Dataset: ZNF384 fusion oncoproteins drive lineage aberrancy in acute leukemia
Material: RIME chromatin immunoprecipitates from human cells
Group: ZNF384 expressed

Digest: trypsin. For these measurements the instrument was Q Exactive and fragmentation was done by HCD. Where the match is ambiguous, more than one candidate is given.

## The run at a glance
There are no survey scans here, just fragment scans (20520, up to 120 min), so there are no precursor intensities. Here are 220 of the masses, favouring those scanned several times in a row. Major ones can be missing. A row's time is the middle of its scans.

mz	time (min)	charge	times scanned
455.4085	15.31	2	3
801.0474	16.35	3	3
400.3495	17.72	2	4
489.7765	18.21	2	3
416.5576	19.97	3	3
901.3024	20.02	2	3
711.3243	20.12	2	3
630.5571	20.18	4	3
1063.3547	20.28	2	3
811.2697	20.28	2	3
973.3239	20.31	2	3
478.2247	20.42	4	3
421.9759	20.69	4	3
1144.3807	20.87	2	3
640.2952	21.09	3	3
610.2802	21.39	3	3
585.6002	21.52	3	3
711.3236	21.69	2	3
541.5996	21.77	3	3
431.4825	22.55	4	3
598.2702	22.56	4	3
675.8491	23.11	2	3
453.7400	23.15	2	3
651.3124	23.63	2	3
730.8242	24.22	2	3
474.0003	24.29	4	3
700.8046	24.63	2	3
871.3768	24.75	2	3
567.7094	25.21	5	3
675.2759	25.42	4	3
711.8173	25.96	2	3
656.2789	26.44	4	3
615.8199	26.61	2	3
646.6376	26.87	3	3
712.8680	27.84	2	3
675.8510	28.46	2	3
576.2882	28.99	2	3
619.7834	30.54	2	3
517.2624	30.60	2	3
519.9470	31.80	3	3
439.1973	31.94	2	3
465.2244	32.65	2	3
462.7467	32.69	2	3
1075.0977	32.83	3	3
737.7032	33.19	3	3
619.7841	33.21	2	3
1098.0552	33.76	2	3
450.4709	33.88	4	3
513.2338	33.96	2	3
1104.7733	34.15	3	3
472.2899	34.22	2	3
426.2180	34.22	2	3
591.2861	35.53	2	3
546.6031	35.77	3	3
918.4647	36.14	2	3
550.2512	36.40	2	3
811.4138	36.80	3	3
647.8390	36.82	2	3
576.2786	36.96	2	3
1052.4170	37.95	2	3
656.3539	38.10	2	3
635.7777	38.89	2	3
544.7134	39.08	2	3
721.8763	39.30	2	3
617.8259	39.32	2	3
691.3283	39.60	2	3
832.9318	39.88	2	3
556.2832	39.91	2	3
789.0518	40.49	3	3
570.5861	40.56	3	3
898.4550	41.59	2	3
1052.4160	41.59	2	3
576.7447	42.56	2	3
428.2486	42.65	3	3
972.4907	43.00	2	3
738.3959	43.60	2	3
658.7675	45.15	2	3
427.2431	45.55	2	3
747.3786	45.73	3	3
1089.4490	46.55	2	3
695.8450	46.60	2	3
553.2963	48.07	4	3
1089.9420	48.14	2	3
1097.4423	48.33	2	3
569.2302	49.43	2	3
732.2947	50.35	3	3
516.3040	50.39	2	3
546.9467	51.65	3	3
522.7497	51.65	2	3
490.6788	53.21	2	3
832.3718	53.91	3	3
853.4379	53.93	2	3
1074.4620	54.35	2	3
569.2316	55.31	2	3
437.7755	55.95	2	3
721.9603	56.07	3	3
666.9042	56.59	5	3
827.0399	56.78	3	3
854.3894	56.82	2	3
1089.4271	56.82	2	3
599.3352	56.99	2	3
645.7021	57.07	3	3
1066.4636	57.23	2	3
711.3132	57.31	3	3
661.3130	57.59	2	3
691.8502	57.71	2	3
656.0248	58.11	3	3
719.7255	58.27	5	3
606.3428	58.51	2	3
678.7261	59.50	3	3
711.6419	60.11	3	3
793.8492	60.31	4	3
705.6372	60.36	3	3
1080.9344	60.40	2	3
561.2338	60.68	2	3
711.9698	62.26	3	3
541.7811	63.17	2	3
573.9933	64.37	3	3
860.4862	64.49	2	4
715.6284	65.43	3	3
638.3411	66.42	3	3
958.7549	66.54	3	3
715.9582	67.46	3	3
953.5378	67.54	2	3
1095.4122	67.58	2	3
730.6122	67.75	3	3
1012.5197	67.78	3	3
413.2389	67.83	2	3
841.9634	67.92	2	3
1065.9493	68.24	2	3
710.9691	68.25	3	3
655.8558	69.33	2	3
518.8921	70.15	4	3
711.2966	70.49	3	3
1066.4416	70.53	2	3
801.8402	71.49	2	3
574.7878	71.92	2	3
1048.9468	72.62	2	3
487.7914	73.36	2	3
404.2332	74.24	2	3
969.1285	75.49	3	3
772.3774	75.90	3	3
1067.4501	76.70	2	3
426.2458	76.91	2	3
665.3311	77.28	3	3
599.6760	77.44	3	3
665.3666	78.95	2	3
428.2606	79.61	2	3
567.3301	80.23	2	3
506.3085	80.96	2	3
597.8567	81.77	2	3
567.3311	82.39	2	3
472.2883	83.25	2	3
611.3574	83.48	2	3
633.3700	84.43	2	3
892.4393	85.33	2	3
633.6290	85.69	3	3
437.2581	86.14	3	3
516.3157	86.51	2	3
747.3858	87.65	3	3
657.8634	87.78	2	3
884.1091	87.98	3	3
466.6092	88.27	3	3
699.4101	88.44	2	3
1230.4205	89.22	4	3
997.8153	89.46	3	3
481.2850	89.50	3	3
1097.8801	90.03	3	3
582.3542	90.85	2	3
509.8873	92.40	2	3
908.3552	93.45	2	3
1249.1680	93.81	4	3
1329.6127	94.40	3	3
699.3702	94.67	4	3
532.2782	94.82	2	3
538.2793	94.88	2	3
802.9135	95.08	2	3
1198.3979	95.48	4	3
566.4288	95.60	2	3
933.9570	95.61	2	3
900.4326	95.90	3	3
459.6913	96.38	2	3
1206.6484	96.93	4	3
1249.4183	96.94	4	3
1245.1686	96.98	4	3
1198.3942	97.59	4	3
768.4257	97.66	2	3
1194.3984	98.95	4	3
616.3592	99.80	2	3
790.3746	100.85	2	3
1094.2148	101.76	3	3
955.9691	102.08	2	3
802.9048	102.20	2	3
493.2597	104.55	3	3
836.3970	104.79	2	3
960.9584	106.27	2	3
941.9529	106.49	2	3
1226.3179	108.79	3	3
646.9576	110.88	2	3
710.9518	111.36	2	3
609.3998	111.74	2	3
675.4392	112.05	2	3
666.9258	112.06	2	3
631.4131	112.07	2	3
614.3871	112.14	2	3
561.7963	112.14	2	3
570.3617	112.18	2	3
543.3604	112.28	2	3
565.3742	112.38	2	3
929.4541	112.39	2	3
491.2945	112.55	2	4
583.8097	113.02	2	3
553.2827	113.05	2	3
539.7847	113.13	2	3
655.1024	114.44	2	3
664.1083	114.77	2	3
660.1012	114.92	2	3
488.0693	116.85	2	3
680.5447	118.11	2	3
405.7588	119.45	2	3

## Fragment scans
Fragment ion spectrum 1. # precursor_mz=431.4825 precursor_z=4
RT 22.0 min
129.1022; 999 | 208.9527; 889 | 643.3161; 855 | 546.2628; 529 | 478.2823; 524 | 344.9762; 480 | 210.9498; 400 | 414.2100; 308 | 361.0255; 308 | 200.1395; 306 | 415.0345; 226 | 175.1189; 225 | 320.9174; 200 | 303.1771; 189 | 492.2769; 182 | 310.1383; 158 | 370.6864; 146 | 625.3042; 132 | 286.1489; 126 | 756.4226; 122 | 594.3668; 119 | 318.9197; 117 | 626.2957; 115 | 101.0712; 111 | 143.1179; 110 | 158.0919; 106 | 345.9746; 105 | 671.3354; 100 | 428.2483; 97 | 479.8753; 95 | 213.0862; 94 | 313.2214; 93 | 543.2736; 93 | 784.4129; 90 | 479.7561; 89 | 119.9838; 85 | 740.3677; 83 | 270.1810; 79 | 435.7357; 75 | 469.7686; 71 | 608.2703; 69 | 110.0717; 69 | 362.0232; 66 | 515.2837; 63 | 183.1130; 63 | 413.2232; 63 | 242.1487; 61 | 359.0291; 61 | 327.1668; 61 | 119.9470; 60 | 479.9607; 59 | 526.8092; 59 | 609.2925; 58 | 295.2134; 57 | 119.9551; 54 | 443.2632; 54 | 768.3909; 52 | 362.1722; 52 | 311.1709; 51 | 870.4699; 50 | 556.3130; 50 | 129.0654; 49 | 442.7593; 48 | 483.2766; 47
Identified fragments: 175.1189 is y1+, 303.1771 is y2+, 546.2628 is y4+, 643.3161 is y5+, 740.3677 is y6+, 370.6864 is y6++, 200.1395 is b2+, 313.2214 is b3+, 556.3130 is b5+, 870.4699 is b8+, 435.7357 is b8++, 492.2769 is b9++, 158.0919 is y1-NH3+, 286.1489 is y2-NH3+, 413.2232 is y3-H2O+, 414.2100 is y3-NH3+, 625.3042 is y5-H2O+, 626.2957 is y5-NH3+, 362.1722 is y6-NH3++, 183.1130 is b2-NH3+, 295.2134 is b3-H2O+, 483.2766 is b9-H2O++, 310.1383 is int PPD, 428.2483 is int KEGI, 101.0712 is imm(Q)
Sequence: AKIQDKEGIPPDQQR
Match confidence: confident, 99%
Next best: -
Protein: Ubiquitin-ribosomal protein eL40 fusion protein (UBA52, P62987) (or a close relative)

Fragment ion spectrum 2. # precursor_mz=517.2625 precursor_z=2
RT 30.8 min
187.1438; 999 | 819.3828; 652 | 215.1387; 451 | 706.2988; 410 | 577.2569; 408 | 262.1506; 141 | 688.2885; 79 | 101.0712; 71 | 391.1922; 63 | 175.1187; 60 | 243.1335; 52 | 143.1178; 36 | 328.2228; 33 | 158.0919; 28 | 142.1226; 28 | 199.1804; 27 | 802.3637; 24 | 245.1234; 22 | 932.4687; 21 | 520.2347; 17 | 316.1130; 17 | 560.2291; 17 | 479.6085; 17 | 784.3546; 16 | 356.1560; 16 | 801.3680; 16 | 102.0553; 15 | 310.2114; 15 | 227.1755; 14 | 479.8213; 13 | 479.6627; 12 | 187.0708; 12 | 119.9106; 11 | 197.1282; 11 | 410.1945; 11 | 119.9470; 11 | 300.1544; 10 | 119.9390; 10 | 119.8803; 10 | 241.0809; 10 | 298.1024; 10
Identified fragments: 175.1187 is y1+, 262.1506 is y2+, 391.1922 is y3+, 520.2347 is y4+, 577.2569 is y5+, 706.2988 is y6+, 819.3828 is y7+, 410.1945 is y7++, 932.4687 is y8+, 215.1387 is b2+, 328.2228 is b3+, 158.0919 is y1-NH3+, 245.1234 is y2-NH3+, 560.2291 is y5-NH3+, 688.2885 is y6-H2O+, 801.3680 is y7-H2O+, 802.3637 is y7-NH3+, 197.1282 is b2-H2O+, 310.2114 is b3-H2O+, 187.1438 is a2+, 187.0708 is int EG, 199.1804 is int LL-CO, 227.1755 is int LL, 243.1335 is int LE, 298.1024 is int EGE-H2O, 300.1544 is int LEG, 316.1130 is int EGE, 102.0553 is imm(E)
Sequence: TLLEGEESR
Match confidence: confident, 99%
Next best: -
Protein: Keratin, type II cytoskeletal 1 (KRT1, P04264) (or a close relative), a common contaminant

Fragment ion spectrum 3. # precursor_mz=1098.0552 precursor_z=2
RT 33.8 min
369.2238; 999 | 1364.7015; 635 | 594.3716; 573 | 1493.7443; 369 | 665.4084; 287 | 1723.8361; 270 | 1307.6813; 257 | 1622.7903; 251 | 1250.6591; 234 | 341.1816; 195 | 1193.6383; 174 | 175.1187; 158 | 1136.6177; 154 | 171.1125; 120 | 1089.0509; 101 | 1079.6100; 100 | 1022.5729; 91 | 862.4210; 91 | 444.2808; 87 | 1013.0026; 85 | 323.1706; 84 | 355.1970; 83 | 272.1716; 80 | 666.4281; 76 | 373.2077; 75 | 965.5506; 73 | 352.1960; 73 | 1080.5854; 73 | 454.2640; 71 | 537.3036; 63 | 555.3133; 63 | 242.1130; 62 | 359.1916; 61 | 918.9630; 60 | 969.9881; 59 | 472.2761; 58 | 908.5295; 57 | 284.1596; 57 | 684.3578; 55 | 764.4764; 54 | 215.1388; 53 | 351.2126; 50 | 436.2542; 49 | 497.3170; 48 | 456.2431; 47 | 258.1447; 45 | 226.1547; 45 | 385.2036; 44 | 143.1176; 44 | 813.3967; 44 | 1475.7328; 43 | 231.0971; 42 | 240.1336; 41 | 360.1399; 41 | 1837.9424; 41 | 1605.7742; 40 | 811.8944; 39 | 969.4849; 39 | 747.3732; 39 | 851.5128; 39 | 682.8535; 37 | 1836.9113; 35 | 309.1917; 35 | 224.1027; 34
Identified fragments: 175.1187 is y1+, 272.1716 is y2+, 369.2238 is y3+, 497.3170 is y4+, 594.3716 is y5+, 665.4084 is y6+, 764.4764 is y7+, 851.5128 is y8+, 908.5295 is y9+, 965.5506 is y10+, 1022.5729 is y11+, 1136.6177 is y13+, 1193.6383 is y14+, 1250.6591 is y15+, 1307.6813 is y16+, 1364.7015 is y17+, 682.8535 is y17++, 1493.7443 is y18+, 747.3732 is y18++, 1622.7903 is y19+, 811.8944 is y19++, 1723.8361 is y20+, 862.4210 is y20++, 1836.9113 is y21+, 918.9630 is y21++, 969.4849 is y22++, 1013.0026 is y23++, 171.1125 is b2+, 258.1447 is b3+, 359.1916 is b4+, 472.2761 is b5+, 351.2126 is y3-H2O+, 352.1960 is y3-NH3+, 1475.7328 is y18-H2O+, 1605.7742 is y19-NH3+, 240.1336 is b3-H2O+, 341.1816 is b4-H2O+, 454.2640 is b5-H2O+, 555.3133 is b6-H2O+, 684.3578 is b7-H2O+, 813.3967 is b8-H2O+, 143.1176 is a2+, 444.2808 is a5+, 1089.0509 is prec-H2O++, 215.1388 is int TL, 226.1547 is int PK, 231.0971 is int TE, 355.1970 is int SVAP, 360.1399 is int TEE, 373.2077 is int ASTL, 969.9881 is y22++ M+1
Sequence: VASTLTEEGGGGGGGGGSVAPKPPR
Match confidence: confident, 99%
Next best: -
Protein: Zinc finger protein 384 (ZNF384, Q8TF68)

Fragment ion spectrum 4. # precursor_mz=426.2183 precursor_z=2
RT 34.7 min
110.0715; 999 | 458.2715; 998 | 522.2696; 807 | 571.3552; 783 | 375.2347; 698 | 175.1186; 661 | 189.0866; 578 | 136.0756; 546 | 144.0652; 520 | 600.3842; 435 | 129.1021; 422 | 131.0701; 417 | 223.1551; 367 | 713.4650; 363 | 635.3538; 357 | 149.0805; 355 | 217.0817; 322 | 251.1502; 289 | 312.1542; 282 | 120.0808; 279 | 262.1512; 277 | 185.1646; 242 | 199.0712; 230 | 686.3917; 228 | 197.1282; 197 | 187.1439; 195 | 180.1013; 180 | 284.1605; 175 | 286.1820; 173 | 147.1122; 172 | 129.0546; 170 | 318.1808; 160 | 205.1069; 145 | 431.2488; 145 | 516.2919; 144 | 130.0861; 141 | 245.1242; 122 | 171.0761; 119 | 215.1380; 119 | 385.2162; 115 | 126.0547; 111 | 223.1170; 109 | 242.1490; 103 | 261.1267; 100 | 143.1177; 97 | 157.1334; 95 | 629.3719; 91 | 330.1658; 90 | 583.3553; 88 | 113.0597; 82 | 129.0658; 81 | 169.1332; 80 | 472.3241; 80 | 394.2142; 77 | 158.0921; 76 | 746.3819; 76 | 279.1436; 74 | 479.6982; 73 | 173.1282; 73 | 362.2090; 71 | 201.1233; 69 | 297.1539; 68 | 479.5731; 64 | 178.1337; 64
Identified fragments: 175.1186 is y1+, 262.1512 is y2+, 375.2347 is y3+, 522.2696 is y4+, 635.3538 is y5+, 318.1808 is y5++, 217.0817 is b2+, 330.1658 is b3+, 158.0921 is y1-NH3+, 245.1242 is y2-NH3+, 458.2715 is y4-CH4SO+, 571.3552 is y5-CH4SO+, 286.1820 is y5-CH4SO++, 199.0712 is b2-H2O+, 312.1542 is b3-H2O+, 189.0866 is a2+
Sequence: DTLM(ox)ISR
Match confidence: confident, 99%
Next best: -

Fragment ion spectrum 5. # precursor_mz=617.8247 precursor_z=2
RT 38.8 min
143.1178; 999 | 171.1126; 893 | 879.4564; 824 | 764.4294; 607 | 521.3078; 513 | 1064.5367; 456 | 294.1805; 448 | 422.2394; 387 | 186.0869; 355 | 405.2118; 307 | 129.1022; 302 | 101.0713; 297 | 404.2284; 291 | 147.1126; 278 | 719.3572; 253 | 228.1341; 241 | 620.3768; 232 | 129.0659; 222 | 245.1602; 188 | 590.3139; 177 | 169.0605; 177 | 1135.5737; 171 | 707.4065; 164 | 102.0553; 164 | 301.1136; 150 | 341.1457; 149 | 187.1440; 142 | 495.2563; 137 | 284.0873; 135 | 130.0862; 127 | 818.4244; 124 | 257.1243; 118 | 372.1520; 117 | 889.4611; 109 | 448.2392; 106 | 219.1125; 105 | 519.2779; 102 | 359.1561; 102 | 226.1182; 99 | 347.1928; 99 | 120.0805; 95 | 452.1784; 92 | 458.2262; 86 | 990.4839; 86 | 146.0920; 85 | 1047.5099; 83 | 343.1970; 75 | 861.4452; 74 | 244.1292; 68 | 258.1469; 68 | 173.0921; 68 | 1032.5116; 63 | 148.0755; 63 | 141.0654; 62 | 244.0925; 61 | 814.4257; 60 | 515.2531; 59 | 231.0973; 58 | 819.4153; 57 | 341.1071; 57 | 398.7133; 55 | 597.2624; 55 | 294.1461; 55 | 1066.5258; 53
Identified fragments: 147.1126 is y1+, 294.1805 is y2+, 422.2394 is y3+, 521.3078 is y4+, 620.3768 is y5+, 707.4065 is y6+, 764.4294 is y7+, 879.4564 is y8+, 1064.5367 is y10+, 1135.5737 is y11+, 171.1126 is b2+, 228.1341 is b3+, 129.1022 is y1-H2O+, 130.0862 is y1-NH3+, 404.2284 is y3-H2O+, 405.2118 is y3-NH3+, 861.4452 is y8-H2O+, 990.4839 is y9-NH3+, 495.2563 is y9-H2O++, 1047.5099 is y10-NH3+, 597.2624 is b7-H2O+, 143.1178 is a2+, 129.0659 is int AG, 186.0869 is int GQ, 226.1182 is int GSV-H2O, 244.0925 is int QD, 244.1292 is int GSV, 257.1243 is int AGQ, 301.1136 is int GQD, 343.1970 is int GSVV, 359.1561 is int DGSV, 372.1520 is int AGQD, 101.0713 is imm(Q), 120.0805 is imm(F)
Sequence: VAGQDGSVVQFK
Match confidence: confident, 99%
Next best: -
Protein: Small ubiquitin-related modifier 2 (SUMO2, P61956) (or a close relative)

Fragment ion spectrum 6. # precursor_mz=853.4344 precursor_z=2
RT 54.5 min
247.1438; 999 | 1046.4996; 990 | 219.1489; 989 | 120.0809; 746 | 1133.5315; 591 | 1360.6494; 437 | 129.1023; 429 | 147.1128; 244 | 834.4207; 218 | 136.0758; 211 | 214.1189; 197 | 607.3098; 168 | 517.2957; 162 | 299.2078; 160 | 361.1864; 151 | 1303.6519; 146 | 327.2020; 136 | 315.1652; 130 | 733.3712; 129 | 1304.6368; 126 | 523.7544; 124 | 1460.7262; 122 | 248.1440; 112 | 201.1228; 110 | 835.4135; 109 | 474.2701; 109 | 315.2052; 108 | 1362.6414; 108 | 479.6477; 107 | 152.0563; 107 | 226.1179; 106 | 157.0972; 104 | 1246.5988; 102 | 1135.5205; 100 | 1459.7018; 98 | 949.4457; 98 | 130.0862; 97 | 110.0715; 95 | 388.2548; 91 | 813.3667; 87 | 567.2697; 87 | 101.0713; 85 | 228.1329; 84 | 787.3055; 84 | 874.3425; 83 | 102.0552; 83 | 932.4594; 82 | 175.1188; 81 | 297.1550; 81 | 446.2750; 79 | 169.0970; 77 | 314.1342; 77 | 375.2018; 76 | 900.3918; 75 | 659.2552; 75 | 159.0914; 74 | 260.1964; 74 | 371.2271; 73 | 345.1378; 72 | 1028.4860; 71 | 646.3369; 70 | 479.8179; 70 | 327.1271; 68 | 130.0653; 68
Identified fragments: 147.1128 is y1+, 260.1964 is y2+, 388.2548 is y3+, 517.2957 is y4+, 646.3369 is y5+, 733.3712 is y6+, 834.4207 is y7+, 949.4457 is y8+, 1046.4996 is y9+, 523.7544 is y9++, 1133.5315 is y10+, 567.2697 is y10++, 1360.6494 is y13+, 247.1438 is b2+, 129.1023 is y1-H2O+, 130.0862 is y1-NH3+, 371.2271 is y3-NH3+, 1028.4860 is y9-H2O+, 219.1489 is a2+, 157.0972 is int VG, 201.1228 is int LS, 214.1189 is int VGG, 228.1329 is int GGL, 314.1342 is int PDT, 315.1652 is int GGLS, 327.2020 is int VGGL, 361.1864 is int FVGG, 659.2552 is int PDTSEE, 101.0713 is imm(Q), 102.0552 is imm(E), 120.0809 is imm(F)
Sequence: VFVGGLSPDTSEEQIK
Match confidence: confident, 99%
Next best: -
Protein: Heterogeneous nuclear ribonucleoprotein D-like (HNRNPDL, O14979)

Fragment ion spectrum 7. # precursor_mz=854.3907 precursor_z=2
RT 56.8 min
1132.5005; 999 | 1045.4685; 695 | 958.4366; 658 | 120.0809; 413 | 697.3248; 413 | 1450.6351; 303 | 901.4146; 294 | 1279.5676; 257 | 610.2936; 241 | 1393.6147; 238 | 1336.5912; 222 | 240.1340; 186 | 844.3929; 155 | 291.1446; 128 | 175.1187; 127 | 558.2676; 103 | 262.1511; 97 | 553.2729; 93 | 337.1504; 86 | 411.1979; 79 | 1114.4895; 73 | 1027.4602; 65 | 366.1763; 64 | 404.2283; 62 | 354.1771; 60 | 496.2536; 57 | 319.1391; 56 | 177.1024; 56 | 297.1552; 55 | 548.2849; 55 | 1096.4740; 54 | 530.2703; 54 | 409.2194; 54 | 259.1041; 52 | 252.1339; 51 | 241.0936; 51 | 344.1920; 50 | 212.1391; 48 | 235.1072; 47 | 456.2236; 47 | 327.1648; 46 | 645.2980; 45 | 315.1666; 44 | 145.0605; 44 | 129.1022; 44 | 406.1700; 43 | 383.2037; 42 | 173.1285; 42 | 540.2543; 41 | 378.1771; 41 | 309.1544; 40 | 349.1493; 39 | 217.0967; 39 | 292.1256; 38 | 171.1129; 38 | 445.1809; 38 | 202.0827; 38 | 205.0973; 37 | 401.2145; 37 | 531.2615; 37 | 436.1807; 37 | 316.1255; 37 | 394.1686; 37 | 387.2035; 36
Identified fragments: 175.1187 is y1+, 262.1511 is y2+, 409.2194 is y3+, 496.2536 is y4+, 553.2729 is y5+, 610.2936 is y6+, 697.3248 is y7+, 844.3929 is y8+, 901.4146 is y9+, 958.4366 is y10+, 1045.4685 is y11+, 1132.5005 is y12+, 1279.5676 is y13+, 1336.5912 is y14+, 1393.6147 is y15+, 1450.6351 is y16+, 145.0605 is b2+, 315.1666 is b4+, 1027.4602 is y11-H2O+, 1114.4895 is y12-H2O+, 240.1340 is b3-H2O+, 297.1552 is b4-H2O+, 354.1771 is b5-H2O+, 411.1979 is b6-H2O+, 558.2676 is b7-H2O+, 645.2980 is b8-H2O+, 171.1129 is int LG, 177.1024 is int GF-CO, 202.0827 is int SGG, 205.0973 is int GF, 217.0967 is int FS-H2O, 235.1072 is int FS, 319.1391 is int GGGF, 349.1493 is int GGFS, 120.0809 is imm(F)
Sequence: GSLGGGFSSGGFSGGSFSR
Match confidence: confident, 99%
Next best: -
Protein: Keratin, type I cytoskeletal 10 (KRT10, P13645) (or a close relative), a common contaminant

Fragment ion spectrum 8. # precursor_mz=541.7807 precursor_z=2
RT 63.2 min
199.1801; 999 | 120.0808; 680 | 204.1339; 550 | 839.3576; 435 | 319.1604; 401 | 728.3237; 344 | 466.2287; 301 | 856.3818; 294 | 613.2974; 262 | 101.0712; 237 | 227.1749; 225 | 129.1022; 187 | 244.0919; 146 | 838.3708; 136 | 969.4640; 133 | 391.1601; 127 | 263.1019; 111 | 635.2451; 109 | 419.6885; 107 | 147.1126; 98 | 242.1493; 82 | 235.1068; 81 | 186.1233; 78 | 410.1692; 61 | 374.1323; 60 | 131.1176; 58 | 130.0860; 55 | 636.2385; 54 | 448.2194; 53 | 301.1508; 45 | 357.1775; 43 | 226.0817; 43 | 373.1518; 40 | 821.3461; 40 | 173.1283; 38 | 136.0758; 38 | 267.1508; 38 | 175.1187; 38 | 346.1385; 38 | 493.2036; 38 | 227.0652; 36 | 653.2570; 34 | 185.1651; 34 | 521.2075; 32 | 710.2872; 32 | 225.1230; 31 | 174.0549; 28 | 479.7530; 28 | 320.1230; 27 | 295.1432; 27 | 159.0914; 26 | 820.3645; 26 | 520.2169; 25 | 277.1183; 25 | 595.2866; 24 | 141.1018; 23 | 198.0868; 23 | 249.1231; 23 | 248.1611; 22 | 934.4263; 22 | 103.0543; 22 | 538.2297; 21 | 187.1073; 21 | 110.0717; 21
Identified fragments: 147.1126 is y1+, 204.1339 is y2+, 319.1604 is y3+, 466.2287 is y4+, 613.2974 is y5+, 728.3237 is y6+, 856.3818 is y7+, 969.4640 is y8+, 227.1749 is b2+, 129.1022 is y1-H2O+, 130.0860 is y1-NH3+, 186.1233 is y2-H2O+, 187.1073 is y2-NH3+, 301.1508 is y3-H2O+, 448.2194 is y4-H2O+, 838.3708 is y7-H2O+, 839.3576 is y7-NH3+, 419.6885 is y7-H2O++, 199.1801 is a2+, 235.1068 is int DF-CO, 242.1493 is int LQ, 244.0919 is int QD, 263.1019 is int DF, 267.1508 is int FF-CO, 295.1432 is int FF, 320.1230 is int FN(deam)G, 357.1775 is int LQD, 391.1601 is int QDF, 410.1692 is int DFF, 538.2297 is int QDFF, 101.0712 is imm(Q), 120.0808 is imm(F)
Sequence: LLQDFFN(deam)GK
Match confidence: confident, 99%
Next best: -
Protein: Heat shock cognate 71 kDa protein (HSPA8, P11142) (or a close relative)

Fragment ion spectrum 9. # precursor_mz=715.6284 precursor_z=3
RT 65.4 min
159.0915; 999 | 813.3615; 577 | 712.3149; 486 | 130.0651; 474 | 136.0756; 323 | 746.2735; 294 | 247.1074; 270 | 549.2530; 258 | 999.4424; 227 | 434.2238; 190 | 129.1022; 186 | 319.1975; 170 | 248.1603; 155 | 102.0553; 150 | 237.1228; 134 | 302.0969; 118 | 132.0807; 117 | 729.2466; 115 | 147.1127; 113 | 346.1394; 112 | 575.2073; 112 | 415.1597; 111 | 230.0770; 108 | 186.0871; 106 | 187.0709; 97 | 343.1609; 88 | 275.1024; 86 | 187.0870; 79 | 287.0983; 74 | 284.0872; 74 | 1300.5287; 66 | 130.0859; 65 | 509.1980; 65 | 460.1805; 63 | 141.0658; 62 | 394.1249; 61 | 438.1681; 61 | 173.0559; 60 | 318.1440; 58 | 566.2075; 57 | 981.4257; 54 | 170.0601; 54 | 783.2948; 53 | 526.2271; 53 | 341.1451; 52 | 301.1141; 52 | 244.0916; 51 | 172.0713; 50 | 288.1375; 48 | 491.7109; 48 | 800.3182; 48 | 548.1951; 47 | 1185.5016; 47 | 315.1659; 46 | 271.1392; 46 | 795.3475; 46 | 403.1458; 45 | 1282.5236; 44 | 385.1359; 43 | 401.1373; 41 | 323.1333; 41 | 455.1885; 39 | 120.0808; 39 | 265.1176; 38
Identified fragments: 147.1127 is y1+, 248.1603 is y2+, 319.1975 is y3+, 434.2238 is y4+, 549.2530 is y5+, 712.3149 is y6+, 813.3615 is y7+, 999.4424 is y8+, 1185.5016 is y10+, 1300.5287 is y11+, 275.1024 is b2+, 346.1394 is b3+, 460.1805 is b4+, 575.2073 is b5+, 746.2735 is b7+, 129.1022 is y1-H2O+, 130.0859 is y1-NH3+, 795.3475 is y7-H2O+, 981.4257 is y8-H2O+, 491.7109 is y8-NH3++, 1282.5236 is y11-H2O+, 729.2466 is b7-NH3+, 247.1074 is a2+, 318.1440 is a3+, 172.0713 is int NG, 173.0559 is int DG, 186.0871 is int AN, 187.0709 is int GE, 230.0770 is int ND, 237.1228 is int TY-CO, 265.1176 is int TY, 271.1392 is int NGV, 284.0872 is int DGE-H2O, 287.0983 is int DNG, 301.1141 is int AND, 302.0969 is int DGE, 394.1249 is int YDD, 403.1458 is int DDAT, 415.1597 is int ANDN, 102.0553 is imm(E), 136.0756 is imm(Y), 159.0915 is imm(W)
Sequence: (pyro)-QYANDNGVDGEWTYDDATK
Match confidence: confident, 99%
Next best: -
Protein: Immunoglobulin G-binding protein G (spg, P06654, Streptococcus sp.), a common contaminant

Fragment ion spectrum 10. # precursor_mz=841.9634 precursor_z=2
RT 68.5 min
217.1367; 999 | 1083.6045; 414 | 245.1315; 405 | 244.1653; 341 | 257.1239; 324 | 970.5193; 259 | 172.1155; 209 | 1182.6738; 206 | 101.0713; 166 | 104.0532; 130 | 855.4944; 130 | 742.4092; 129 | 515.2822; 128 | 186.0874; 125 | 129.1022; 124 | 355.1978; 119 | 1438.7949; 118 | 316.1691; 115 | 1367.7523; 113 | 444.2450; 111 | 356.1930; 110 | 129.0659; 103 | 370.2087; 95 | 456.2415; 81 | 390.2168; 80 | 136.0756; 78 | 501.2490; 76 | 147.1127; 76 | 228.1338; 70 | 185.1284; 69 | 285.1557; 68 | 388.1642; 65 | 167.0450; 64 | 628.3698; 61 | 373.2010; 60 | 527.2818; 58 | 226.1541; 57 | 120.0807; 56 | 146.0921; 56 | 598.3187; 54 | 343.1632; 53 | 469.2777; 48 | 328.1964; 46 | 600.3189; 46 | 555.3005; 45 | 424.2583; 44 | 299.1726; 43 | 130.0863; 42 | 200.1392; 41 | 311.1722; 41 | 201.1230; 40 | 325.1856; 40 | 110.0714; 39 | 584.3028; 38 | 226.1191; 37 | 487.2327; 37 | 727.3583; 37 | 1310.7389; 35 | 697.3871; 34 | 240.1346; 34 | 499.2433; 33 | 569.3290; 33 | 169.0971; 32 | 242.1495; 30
Identified fragments: 147.1127 is y1+, 244.1653 is y2+, 444.2450 is y4+, 515.2822 is y5+, 628.3698 is y6+, 742.4092 is y7+, 855.4944 is y8+, 970.5193 is y9+, 1083.6045 is y10+, 1182.6738 is y11+, 1367.7523 is y13+, 1438.7949 is y14+, 245.1315 is b2+, 316.1691 is b3+, 501.2490 is b5+, 600.3189 is b6+, 129.1022 is y1-H2O+, 130.0863 is y1-NH3+, 226.1541 is y2-H2O+, 355.1978 is y3-H2O+, 217.1367 is a2+, 129.0659 is int AG, 185.1284 is int IA, 186.0874 is int GQ, 200.1392 is int QV-CO, 228.1338 is int QV, 242.1495 is int IAG, 257.1239 is int AGQ, 285.1557 is int GQV, 299.1726 is int NLA, 343.1632 is int DIN, 356.1930 is int AGQV, 370.2087 is int IAGQ, 456.2415 is int QVLD, 101.0713 is imm(Q), 104.0532 is imm(M)
Sequence: MIAGQVLDINLAAEPK
Match confidence: confident, 99%
Next best: -
Protein: Heterogeneous nuclear ribonucleoproteins C1/C2 (HNRNPC, P07910)

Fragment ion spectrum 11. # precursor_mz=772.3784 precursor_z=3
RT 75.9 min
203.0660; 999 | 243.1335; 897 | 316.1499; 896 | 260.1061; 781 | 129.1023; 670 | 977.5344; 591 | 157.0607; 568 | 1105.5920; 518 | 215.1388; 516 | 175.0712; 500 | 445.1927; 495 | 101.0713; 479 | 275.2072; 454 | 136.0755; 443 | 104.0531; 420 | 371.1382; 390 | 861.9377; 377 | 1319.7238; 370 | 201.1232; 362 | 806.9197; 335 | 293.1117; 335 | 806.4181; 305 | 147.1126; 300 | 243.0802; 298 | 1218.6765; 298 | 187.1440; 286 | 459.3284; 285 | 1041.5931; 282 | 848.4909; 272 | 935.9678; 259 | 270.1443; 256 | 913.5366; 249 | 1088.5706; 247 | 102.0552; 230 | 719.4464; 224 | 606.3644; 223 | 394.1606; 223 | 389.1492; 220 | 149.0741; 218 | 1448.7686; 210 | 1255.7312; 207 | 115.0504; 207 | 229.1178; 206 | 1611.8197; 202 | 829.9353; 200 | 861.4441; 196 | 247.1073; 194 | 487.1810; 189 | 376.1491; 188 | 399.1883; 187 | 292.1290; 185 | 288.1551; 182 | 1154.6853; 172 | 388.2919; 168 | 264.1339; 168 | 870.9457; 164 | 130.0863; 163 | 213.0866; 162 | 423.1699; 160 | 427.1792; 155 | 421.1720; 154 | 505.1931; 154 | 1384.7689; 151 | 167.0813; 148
Identified fragments: 147.1126 is y1+, 275.2072 is y2+, 388.2919 is y3+, 459.3284 is y4+, 606.3644 is y5+, 719.4464 is y6+, 848.4909 is y7+, 977.5344 is y8+, 1105.5920 is y9+, 1218.6765 is y10+, 1319.7238 is y11+, 1448.7686 is y12+, 1611.8197 is y13+, 806.4181 is y13++, 935.9678 is y15++, 203.0660 is b2+, 316.1499 is b3+, 445.1927 is b4+, 129.1023 is y1-H2O+, 130.0863 is y1-NH3+, 913.5366 is y8-CH4SO+, 1041.5931 is y9-CH4SO+, 1088.5706 is y9-NH3+, 1154.6853 is y10-CH4SO+, 1255.7312 is y11-CH4SO+, 1384.7689 is y12-CH4SO+, 861.4441 is y14-H2O++, 861.9377 is y14-NH3++, 427.1792 is b4-H2O+, 175.0712 is a2+, 288.1551 is a3+, 187.1440 is int TL-CO, 201.1232 is int DL-CO, 215.1388 is int TL, 229.1178 is int DL, 243.1335 is int LE, 260.1061 is int MQ, 264.1339 is int QY-CO, 292.1290 is int QY, 293.1117 is int YE, 371.1382 is int EMQ-H2O, 376.1491 is int YET-H2O, 389.1492 is int EMQ, 394.1606 is int YET, 421.1720 is int QYE, 423.1699 is int MQY, 101.0713 is imm(Q), 102.0552 is imm(E), 104.0531 is imm(M), 136.0755 is imm(Y), 806.9197 is y13++ M+1
Sequence: SDLEMQYETLQEELM(ox)ALKK
Match confidence: confident, 99%
Next best: -
Protein: Keratin, type I cytoskeletal 9 (KRT9, P35527) (or a close relative), a common contaminant

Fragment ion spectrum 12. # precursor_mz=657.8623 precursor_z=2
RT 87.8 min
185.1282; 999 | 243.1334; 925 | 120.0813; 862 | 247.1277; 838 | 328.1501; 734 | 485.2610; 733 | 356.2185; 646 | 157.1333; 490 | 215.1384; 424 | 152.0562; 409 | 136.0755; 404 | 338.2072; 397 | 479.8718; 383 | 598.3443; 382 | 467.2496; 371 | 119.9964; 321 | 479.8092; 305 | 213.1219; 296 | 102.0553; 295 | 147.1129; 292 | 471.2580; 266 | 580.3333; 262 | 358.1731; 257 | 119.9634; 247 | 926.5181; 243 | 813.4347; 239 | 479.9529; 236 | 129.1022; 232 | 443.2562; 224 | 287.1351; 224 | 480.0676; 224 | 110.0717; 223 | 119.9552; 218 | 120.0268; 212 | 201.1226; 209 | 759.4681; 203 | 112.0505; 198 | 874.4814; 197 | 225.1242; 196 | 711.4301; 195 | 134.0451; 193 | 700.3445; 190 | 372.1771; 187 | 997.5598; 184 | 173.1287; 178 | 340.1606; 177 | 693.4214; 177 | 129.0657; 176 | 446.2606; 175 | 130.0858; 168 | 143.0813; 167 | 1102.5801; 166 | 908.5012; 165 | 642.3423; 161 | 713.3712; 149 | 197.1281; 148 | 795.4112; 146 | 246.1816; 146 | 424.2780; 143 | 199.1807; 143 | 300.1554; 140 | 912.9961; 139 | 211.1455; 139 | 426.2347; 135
Identified fragments: 134.0451 is y1+, 247.1277 is y2+, 243.1334 is b2+, 356.2185 is b3+, 485.2610 is b4+, 598.3443 is b5+, 711.4301 is b6+, 926.5181 is b9+, 997.5598 is b10+, 300.1554 is y3-H2O+, 225.1242 is b2-H2O+, 338.2072 is b3-H2O+, 467.2496 is b4-H2O+, 580.3333 is b5-H2O+, 693.4214 is b6-H2O+, 908.5012 is b9-H2O+, 102.0553 is a1+, 215.1384 is a2+, 287.1351 is int SGAA
Sequence: ELIEIISGAAALD
Match confidence: confident, 99%
Next best: -
Protein: ATP synthase F(1) complex subunit gamma, mitochondrial (ATP5F1C, P36542)

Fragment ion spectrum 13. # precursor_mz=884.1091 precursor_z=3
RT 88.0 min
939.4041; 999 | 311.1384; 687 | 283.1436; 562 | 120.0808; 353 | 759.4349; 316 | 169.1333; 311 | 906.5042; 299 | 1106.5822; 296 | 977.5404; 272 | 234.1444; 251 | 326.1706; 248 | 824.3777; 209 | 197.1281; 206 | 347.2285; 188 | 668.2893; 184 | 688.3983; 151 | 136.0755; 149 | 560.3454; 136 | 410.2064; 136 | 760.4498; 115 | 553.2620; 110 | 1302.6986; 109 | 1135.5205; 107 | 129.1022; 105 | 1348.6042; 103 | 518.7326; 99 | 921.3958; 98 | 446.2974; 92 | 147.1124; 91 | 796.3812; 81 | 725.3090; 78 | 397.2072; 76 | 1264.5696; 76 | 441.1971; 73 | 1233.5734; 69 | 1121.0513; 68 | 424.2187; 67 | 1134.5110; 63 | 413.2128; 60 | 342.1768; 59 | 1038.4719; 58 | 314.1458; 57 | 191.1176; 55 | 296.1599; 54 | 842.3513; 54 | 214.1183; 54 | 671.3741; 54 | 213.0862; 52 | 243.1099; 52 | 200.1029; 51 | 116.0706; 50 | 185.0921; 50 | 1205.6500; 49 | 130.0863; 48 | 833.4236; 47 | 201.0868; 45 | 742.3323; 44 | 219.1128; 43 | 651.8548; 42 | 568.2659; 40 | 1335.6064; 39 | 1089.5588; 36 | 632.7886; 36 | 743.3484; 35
Identified fragments: 147.1124 is y1+, 234.1444 is y2+, 347.2285 is y3+, 446.2974 is y4+, 688.3983 is y6+, 759.4349 is y7+, 906.5042 is y8+, 977.5404 is y9+, 1106.5822 is y10+, 1205.6500 is y11+, 1302.6986 is y12+, 651.8548 is y12++, 1121.0513 is y21++, 311.1384 is b2+, 410.2064 is b3+, 833.4236 is b7+, 1134.5110 is b10+, 1233.5734 is b11+, 1348.6042 is b12+, 129.1022 is y1-H2O+, 130.0863 is y1-NH3+, 671.3741 is y6-NH3+, 1089.5588 is y10-NH3+, 283.1436 is a2+, 169.1333 is int VP-CO, 185.0921 is int DP-CO, 191.1176 is int AF-CO, 197.1281 is int VP, 200.1029 is int AQ, 201.0868 is int EA, 213.0862 is int DP, 214.1183 is int NV, 219.1128 is int AF, 243.1099 is int QN, 296.1599 is int PPT, 314.1458 is int AQN, 326.1706 is int PVE, 342.1768 is int QNV, 397.2072 is int PVEA, 413.2128 is int AQNV, 424.2187 is int PPTQ, 441.1971 is int DPVE, 553.2620 is int PPTQE, 668.2893 is int PPTQED, 120.0808 is imm(F), 136.0755 is imm(Y)
Sequence: FYVPPTQEDGVDPVEAFAQNVLSK
Match confidence: confident, 99%
Next best: -
Protein: FACT complex subunit SSRP1 (SSRP1, Q08945)

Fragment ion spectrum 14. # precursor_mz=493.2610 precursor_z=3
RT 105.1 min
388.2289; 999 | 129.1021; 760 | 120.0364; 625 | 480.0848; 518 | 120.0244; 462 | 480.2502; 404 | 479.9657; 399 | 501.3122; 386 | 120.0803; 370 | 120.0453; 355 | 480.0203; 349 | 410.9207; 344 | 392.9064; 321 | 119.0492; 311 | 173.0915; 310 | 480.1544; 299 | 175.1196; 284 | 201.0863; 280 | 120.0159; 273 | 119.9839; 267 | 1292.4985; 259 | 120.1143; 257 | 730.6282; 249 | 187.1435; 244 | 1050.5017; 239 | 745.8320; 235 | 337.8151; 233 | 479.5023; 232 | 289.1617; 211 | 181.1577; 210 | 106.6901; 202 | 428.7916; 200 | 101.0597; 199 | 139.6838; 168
Identified fragments: 175.1196 is y1+, 289.1617 is y2+, 388.2289 is y3+, 501.3122 is y4+, 201.0863 is b2+, 173.0915 is a2+, 120.0803 is imm(F)
Sequence: AEVKFEGDTLVNR
Match confidence: confident, 99%
Next best: -
Protein: Green fluorescent protein (GFP, P42212, Aequorea victoria)

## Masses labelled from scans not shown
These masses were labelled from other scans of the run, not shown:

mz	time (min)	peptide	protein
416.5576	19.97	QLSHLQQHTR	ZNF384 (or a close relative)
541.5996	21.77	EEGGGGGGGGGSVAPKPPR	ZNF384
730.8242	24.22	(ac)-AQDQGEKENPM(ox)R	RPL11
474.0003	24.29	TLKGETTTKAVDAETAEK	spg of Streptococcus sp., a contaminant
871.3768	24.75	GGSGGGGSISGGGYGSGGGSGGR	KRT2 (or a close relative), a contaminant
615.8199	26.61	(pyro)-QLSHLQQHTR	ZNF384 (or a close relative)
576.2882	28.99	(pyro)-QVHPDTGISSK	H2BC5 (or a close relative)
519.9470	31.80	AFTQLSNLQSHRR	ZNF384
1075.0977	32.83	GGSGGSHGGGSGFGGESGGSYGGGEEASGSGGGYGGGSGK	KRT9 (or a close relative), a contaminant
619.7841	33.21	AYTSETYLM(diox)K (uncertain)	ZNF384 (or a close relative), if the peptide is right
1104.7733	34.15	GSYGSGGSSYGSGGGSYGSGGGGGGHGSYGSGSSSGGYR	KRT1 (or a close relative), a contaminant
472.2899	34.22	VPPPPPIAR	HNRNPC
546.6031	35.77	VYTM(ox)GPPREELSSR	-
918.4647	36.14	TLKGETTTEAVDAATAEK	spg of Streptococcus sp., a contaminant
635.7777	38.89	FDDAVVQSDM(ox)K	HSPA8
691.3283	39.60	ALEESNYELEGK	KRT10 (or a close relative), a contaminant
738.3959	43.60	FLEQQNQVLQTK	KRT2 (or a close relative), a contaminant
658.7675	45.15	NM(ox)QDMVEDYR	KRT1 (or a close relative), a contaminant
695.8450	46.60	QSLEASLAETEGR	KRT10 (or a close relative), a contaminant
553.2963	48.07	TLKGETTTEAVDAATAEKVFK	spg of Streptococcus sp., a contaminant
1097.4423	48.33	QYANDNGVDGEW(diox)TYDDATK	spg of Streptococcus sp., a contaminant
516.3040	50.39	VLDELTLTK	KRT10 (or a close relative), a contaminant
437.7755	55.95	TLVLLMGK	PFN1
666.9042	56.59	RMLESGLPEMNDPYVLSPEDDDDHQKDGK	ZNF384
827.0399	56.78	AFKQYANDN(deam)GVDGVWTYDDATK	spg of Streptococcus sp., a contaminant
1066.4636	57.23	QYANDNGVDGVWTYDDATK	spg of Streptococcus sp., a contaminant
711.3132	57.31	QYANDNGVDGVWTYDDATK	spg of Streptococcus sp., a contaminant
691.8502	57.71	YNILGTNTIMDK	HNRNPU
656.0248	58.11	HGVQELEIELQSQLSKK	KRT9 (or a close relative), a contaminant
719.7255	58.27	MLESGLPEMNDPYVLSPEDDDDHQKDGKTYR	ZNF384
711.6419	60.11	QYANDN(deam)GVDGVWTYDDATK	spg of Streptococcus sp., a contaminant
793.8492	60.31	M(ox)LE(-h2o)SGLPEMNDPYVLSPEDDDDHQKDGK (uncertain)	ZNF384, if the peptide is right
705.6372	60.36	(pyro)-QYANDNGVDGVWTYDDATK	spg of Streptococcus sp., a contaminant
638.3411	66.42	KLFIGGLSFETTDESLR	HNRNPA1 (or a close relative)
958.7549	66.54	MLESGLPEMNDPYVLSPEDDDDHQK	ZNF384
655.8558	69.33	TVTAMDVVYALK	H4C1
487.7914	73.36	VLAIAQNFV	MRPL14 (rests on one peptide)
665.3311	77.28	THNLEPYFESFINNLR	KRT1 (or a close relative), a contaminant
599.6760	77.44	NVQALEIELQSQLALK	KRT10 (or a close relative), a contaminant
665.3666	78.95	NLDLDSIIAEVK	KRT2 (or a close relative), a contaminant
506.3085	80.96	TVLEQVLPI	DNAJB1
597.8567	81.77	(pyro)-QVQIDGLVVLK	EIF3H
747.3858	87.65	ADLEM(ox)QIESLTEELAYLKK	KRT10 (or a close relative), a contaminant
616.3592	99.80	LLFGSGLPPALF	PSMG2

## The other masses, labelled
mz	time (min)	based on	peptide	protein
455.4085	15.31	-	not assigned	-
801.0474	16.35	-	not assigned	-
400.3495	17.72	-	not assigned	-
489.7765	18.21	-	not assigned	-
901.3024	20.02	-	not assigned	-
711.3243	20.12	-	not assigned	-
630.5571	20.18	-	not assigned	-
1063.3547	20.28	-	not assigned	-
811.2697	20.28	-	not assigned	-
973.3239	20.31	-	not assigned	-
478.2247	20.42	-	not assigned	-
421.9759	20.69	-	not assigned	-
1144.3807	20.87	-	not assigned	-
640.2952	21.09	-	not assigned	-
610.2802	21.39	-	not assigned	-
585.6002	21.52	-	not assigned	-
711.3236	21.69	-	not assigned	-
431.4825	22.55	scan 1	AKIQDKEGIPPDQQR	UBA52 (or a close relative)
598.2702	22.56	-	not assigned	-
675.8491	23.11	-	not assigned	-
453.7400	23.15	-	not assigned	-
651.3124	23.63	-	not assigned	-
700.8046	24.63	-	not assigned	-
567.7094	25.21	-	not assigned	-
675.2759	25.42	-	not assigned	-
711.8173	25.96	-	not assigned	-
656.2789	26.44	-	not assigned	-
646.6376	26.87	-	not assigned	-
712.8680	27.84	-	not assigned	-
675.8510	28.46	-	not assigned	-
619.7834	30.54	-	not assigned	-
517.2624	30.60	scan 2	TLLEGEESR	KRT1 (or a close relative), a contaminant
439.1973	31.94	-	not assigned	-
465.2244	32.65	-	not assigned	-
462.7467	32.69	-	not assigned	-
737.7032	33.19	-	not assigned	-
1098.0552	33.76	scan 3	VASTLTEEGGGGGGGGGSVAPKPPR	ZNF384
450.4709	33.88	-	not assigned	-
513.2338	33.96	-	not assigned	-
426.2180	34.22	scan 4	DTLM(ox)ISR	-
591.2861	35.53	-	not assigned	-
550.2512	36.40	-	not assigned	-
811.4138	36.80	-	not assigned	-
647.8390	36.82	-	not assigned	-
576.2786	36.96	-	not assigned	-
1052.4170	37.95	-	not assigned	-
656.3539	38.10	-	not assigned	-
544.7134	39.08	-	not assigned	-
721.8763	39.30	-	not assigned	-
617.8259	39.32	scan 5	VAGQDGSVVQFK	SUMO2 (or a close relative)
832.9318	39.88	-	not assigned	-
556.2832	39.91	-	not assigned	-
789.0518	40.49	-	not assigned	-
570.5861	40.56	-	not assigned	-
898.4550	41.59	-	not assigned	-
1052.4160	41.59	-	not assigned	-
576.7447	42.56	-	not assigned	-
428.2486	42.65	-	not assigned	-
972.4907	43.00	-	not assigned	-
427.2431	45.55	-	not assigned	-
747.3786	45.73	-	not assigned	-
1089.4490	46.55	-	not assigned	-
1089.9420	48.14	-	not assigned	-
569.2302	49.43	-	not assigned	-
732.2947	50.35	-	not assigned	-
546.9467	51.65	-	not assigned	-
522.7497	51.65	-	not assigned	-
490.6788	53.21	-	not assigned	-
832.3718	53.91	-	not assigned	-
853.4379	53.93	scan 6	VFVGGLSPDTSEEQIK	HNRNPDL
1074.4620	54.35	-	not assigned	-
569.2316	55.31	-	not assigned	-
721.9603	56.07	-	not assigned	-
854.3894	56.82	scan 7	GSLGGGFSSGGFSGGSFSR	KRT10 (or a close relative), a contaminant
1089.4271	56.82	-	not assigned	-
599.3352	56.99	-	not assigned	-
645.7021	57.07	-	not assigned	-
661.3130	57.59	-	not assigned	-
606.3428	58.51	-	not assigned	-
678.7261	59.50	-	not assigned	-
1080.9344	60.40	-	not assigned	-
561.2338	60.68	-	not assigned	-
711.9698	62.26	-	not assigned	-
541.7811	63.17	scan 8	LLQDFFN(deam)GK	HSPA8 (or a close relative)
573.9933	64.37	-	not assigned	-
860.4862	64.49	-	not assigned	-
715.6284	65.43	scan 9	(pyro)-QYANDNGVDGEWTYDDATK	spg of Streptococcus sp., a contaminant
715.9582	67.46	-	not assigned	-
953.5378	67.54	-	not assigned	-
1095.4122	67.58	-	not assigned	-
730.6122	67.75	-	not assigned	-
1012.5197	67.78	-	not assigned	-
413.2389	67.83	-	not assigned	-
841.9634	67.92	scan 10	MIAGQVLDINLAAEPK	HNRNPC
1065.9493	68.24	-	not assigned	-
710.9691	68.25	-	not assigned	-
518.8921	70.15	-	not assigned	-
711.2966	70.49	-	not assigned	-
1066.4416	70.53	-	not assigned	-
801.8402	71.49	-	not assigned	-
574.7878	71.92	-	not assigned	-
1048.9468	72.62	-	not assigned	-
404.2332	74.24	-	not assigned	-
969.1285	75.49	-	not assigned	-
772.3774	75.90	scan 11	SDLEMQYETLQEELM(ox)ALKK	KRT9 (or a close relative), a contaminant
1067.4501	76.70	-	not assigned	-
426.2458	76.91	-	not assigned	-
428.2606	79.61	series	likely a PEG-type polymer or detergent, one of a series with steps of C2H4O	-
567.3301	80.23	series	likely a PEG-type polymer or detergent, one of a series with steps of C2H4O	-
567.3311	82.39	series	likely a PEG-type polymer or detergent, one of a series with steps of C2H4O	-
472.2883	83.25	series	likely a PEG-type polymer or detergent, one of a series with steps of C2H4O	-
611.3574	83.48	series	likely a PEG-type polymer or detergent, one of a series with steps of C2H4O	-
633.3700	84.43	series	likely a PEG-type polymer or detergent, one of a series with steps of C2H4O	-
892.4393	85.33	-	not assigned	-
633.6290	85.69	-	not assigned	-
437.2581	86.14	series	likely a PEG-type polymer or detergent, one of a series with steps of C2H4O	-
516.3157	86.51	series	likely a PEG-type polymer or detergent, one of a series with steps of C2H4O	-
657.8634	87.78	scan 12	ELIEIISGAAALD	ATP5F1C
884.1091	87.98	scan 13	FYVPPTQEDGVDPVEAFAQNVLSK	SSRP1
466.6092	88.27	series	likely a PEG-type polymer or detergent, one of a series with steps of C2H4O	-
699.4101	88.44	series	likely a PEG-type polymer or detergent, one of a series with steps of C2H4O	-
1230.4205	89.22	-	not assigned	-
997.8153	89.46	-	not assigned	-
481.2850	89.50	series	likely a PEG-type polymer or detergent, one of a series with steps of C2H4O	-
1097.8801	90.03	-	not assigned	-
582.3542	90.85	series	likely a PEG-type polymer or detergent, one of a series with steps of C2H4O	-
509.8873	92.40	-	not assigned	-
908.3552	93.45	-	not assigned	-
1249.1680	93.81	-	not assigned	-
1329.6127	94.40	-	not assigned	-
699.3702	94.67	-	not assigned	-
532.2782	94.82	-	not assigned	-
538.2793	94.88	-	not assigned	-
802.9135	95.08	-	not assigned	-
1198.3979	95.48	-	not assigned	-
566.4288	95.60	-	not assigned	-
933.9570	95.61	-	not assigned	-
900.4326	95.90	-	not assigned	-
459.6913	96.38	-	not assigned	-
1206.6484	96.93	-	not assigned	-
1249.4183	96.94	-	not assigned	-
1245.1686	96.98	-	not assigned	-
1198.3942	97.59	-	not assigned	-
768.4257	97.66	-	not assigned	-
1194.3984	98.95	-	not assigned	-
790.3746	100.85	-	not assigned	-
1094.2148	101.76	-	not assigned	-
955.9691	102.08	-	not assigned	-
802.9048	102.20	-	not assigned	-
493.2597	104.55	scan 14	AEVKFEGDTLVNR	GFP
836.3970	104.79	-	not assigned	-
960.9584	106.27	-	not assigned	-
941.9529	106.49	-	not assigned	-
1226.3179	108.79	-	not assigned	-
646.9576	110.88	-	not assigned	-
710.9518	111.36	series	likely a PEG-type polymer or detergent, one of a series with steps of C2H4O	-
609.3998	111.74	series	likely a PEG-type polymer or detergent, one of a series with steps of C2H4O	-
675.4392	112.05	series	likely a PEG-type polymer or detergent, one of a series with steps of C2H4O	-
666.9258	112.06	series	likely a PEG-type polymer or detergent, one of a series with steps of C2H4O	-
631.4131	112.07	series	likely a PEG-type polymer or detergent, one of a series with steps of C2H4O	-
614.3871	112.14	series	likely a PEG-type polymer or detergent, one of a series with steps of C2H4O	-
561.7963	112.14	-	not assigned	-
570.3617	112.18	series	likely a PEG-type polymer or detergent, one of a series with steps of C2H4O	-
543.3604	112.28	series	likely a PEG-type polymer or detergent, one of a series with steps of C2H4O	-
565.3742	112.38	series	likely a PEG-type polymer or detergent, one of a series with steps of C2H4O	-
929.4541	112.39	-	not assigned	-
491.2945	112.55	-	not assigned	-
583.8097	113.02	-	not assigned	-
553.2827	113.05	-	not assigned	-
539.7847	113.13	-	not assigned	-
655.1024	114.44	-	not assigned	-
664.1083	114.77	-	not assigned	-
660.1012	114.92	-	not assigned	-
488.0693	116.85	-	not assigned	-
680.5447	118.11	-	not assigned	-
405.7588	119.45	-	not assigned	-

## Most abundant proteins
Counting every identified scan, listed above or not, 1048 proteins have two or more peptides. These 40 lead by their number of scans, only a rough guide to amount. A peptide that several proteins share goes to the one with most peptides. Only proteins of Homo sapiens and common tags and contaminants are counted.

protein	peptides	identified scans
Zinc finger protein 384 (ZNF384, Q8TF68)	77	590
Immunoglobulin G-binding protein G (spg, P06654, Streptococcus sp.), a common contaminant	56	269
Keratin, type I cytoskeletal 9 (KRT9, P35527), a common contaminant	39	143
Keratin, type II cytoskeletal 1 (KRT1, P04264), a common contaminant	42	142
Poly [ADP-ribose] polymerase 1 (PARP1, P09874)	59	129
Keratin, type I cytoskeletal 10 (KRT10, P13645), a common contaminant	41	122
Keratin, type II cytoskeletal 2 epidermal (KRT2, P35908), a common contaminant	42	100
Heat shock 70 kDa protein 1A (HSPA1A, P0DMV8)	32	87
Heat shock cognate 71 kDa protein (HSPA8, P11142)	27	81
Green fluorescent protein (GFP, P42212, Aequorea victoria)	20	76
Heterogeneous nuclear ribonucleoprotein M (HNRNPM, P52272)	23	48
Histone H4 (H4C1, P62805)	13	46
Nucleolin (NCL, P19338)	26	44
X-ray repair cross-complementing protein 6 (XRCC6, P12956)	27	41
Transcription intermediary factor 1-beta (TRIM28, Q13263)	21	41
Tubulin beta-4B chain (TUBB4B, P68371)	20	41
ATP-dependent RNA helicase A (DHX9, Q08211)	29	38
Heat shock protein HSP 90-alpha (HSP90AA1, P07900)	22	38
Glyceraldehyde-3-phosphate dehydrogenase (GAPDH, P04406)	16	38
Vimentin (VIM, P08670)	25	36
Actin, cytoplasmic 2 (ACTG1, P63261) (or a close relative)	16	36
Heterogeneous nuclear ribonucleoprotein K (HNRNPK, P61978)	22	35
Probable ATP-dependent RNA helicase DDX17 (DDX17, Q92841)	25	34
Nucleophosmin (NPM1, P06748)	10	34
DNA-dependent protein kinase catalytic subunit (PRKDC, P78527)	32	33
FACT complex subunit SPT16 (SUPT16H, Q9Y5B9)	24	33
X-ray repair cross-complementing protein 5 (XRCC5, P13010)	23	33
Non-POU domain-containing octamer-binding protein (NONO, Q15233)	19	33
Ubiquitin-ribosomal protein eL40 fusion protein (UBA52, P62987) (or a close relative)	7	33
Peptidyl-prolyl cis-trans isomerase A (PPIA, P62937)	11	30
Heterogeneous nuclear ribonucleoprotein U (HNRNPU, Q00839)	18	29
Tubulin alpha-1B chain (TUBA1B, P68363) (or a close relative)	13	29
Histone H2B type 1-D (H2BC5, P58876) (or a close relative)	10	29
Heterogeneous nuclear ribonucleoproteins A2/B1 (HNRNPA2B1, P22626)	21	28
Heterogeneous nuclear ribonucleoprotein A1 (HNRNPA1, P09651)	17	28
Heterogeneous nuclear ribonucleoproteins C1/C2 (HNRNPC, P07910)	13	28
Elongation factor 2 (EEF2, P13639)	20	27
Pyruvate kinase PKM (PKM, P14618)	18	26
Keratin, type I cytoskeletal 14 (KRT14, P02533), a common contaminant	17	26
Structural maintenance of chromosomes protein 3 (SMC3, Q9UQE7)	21	25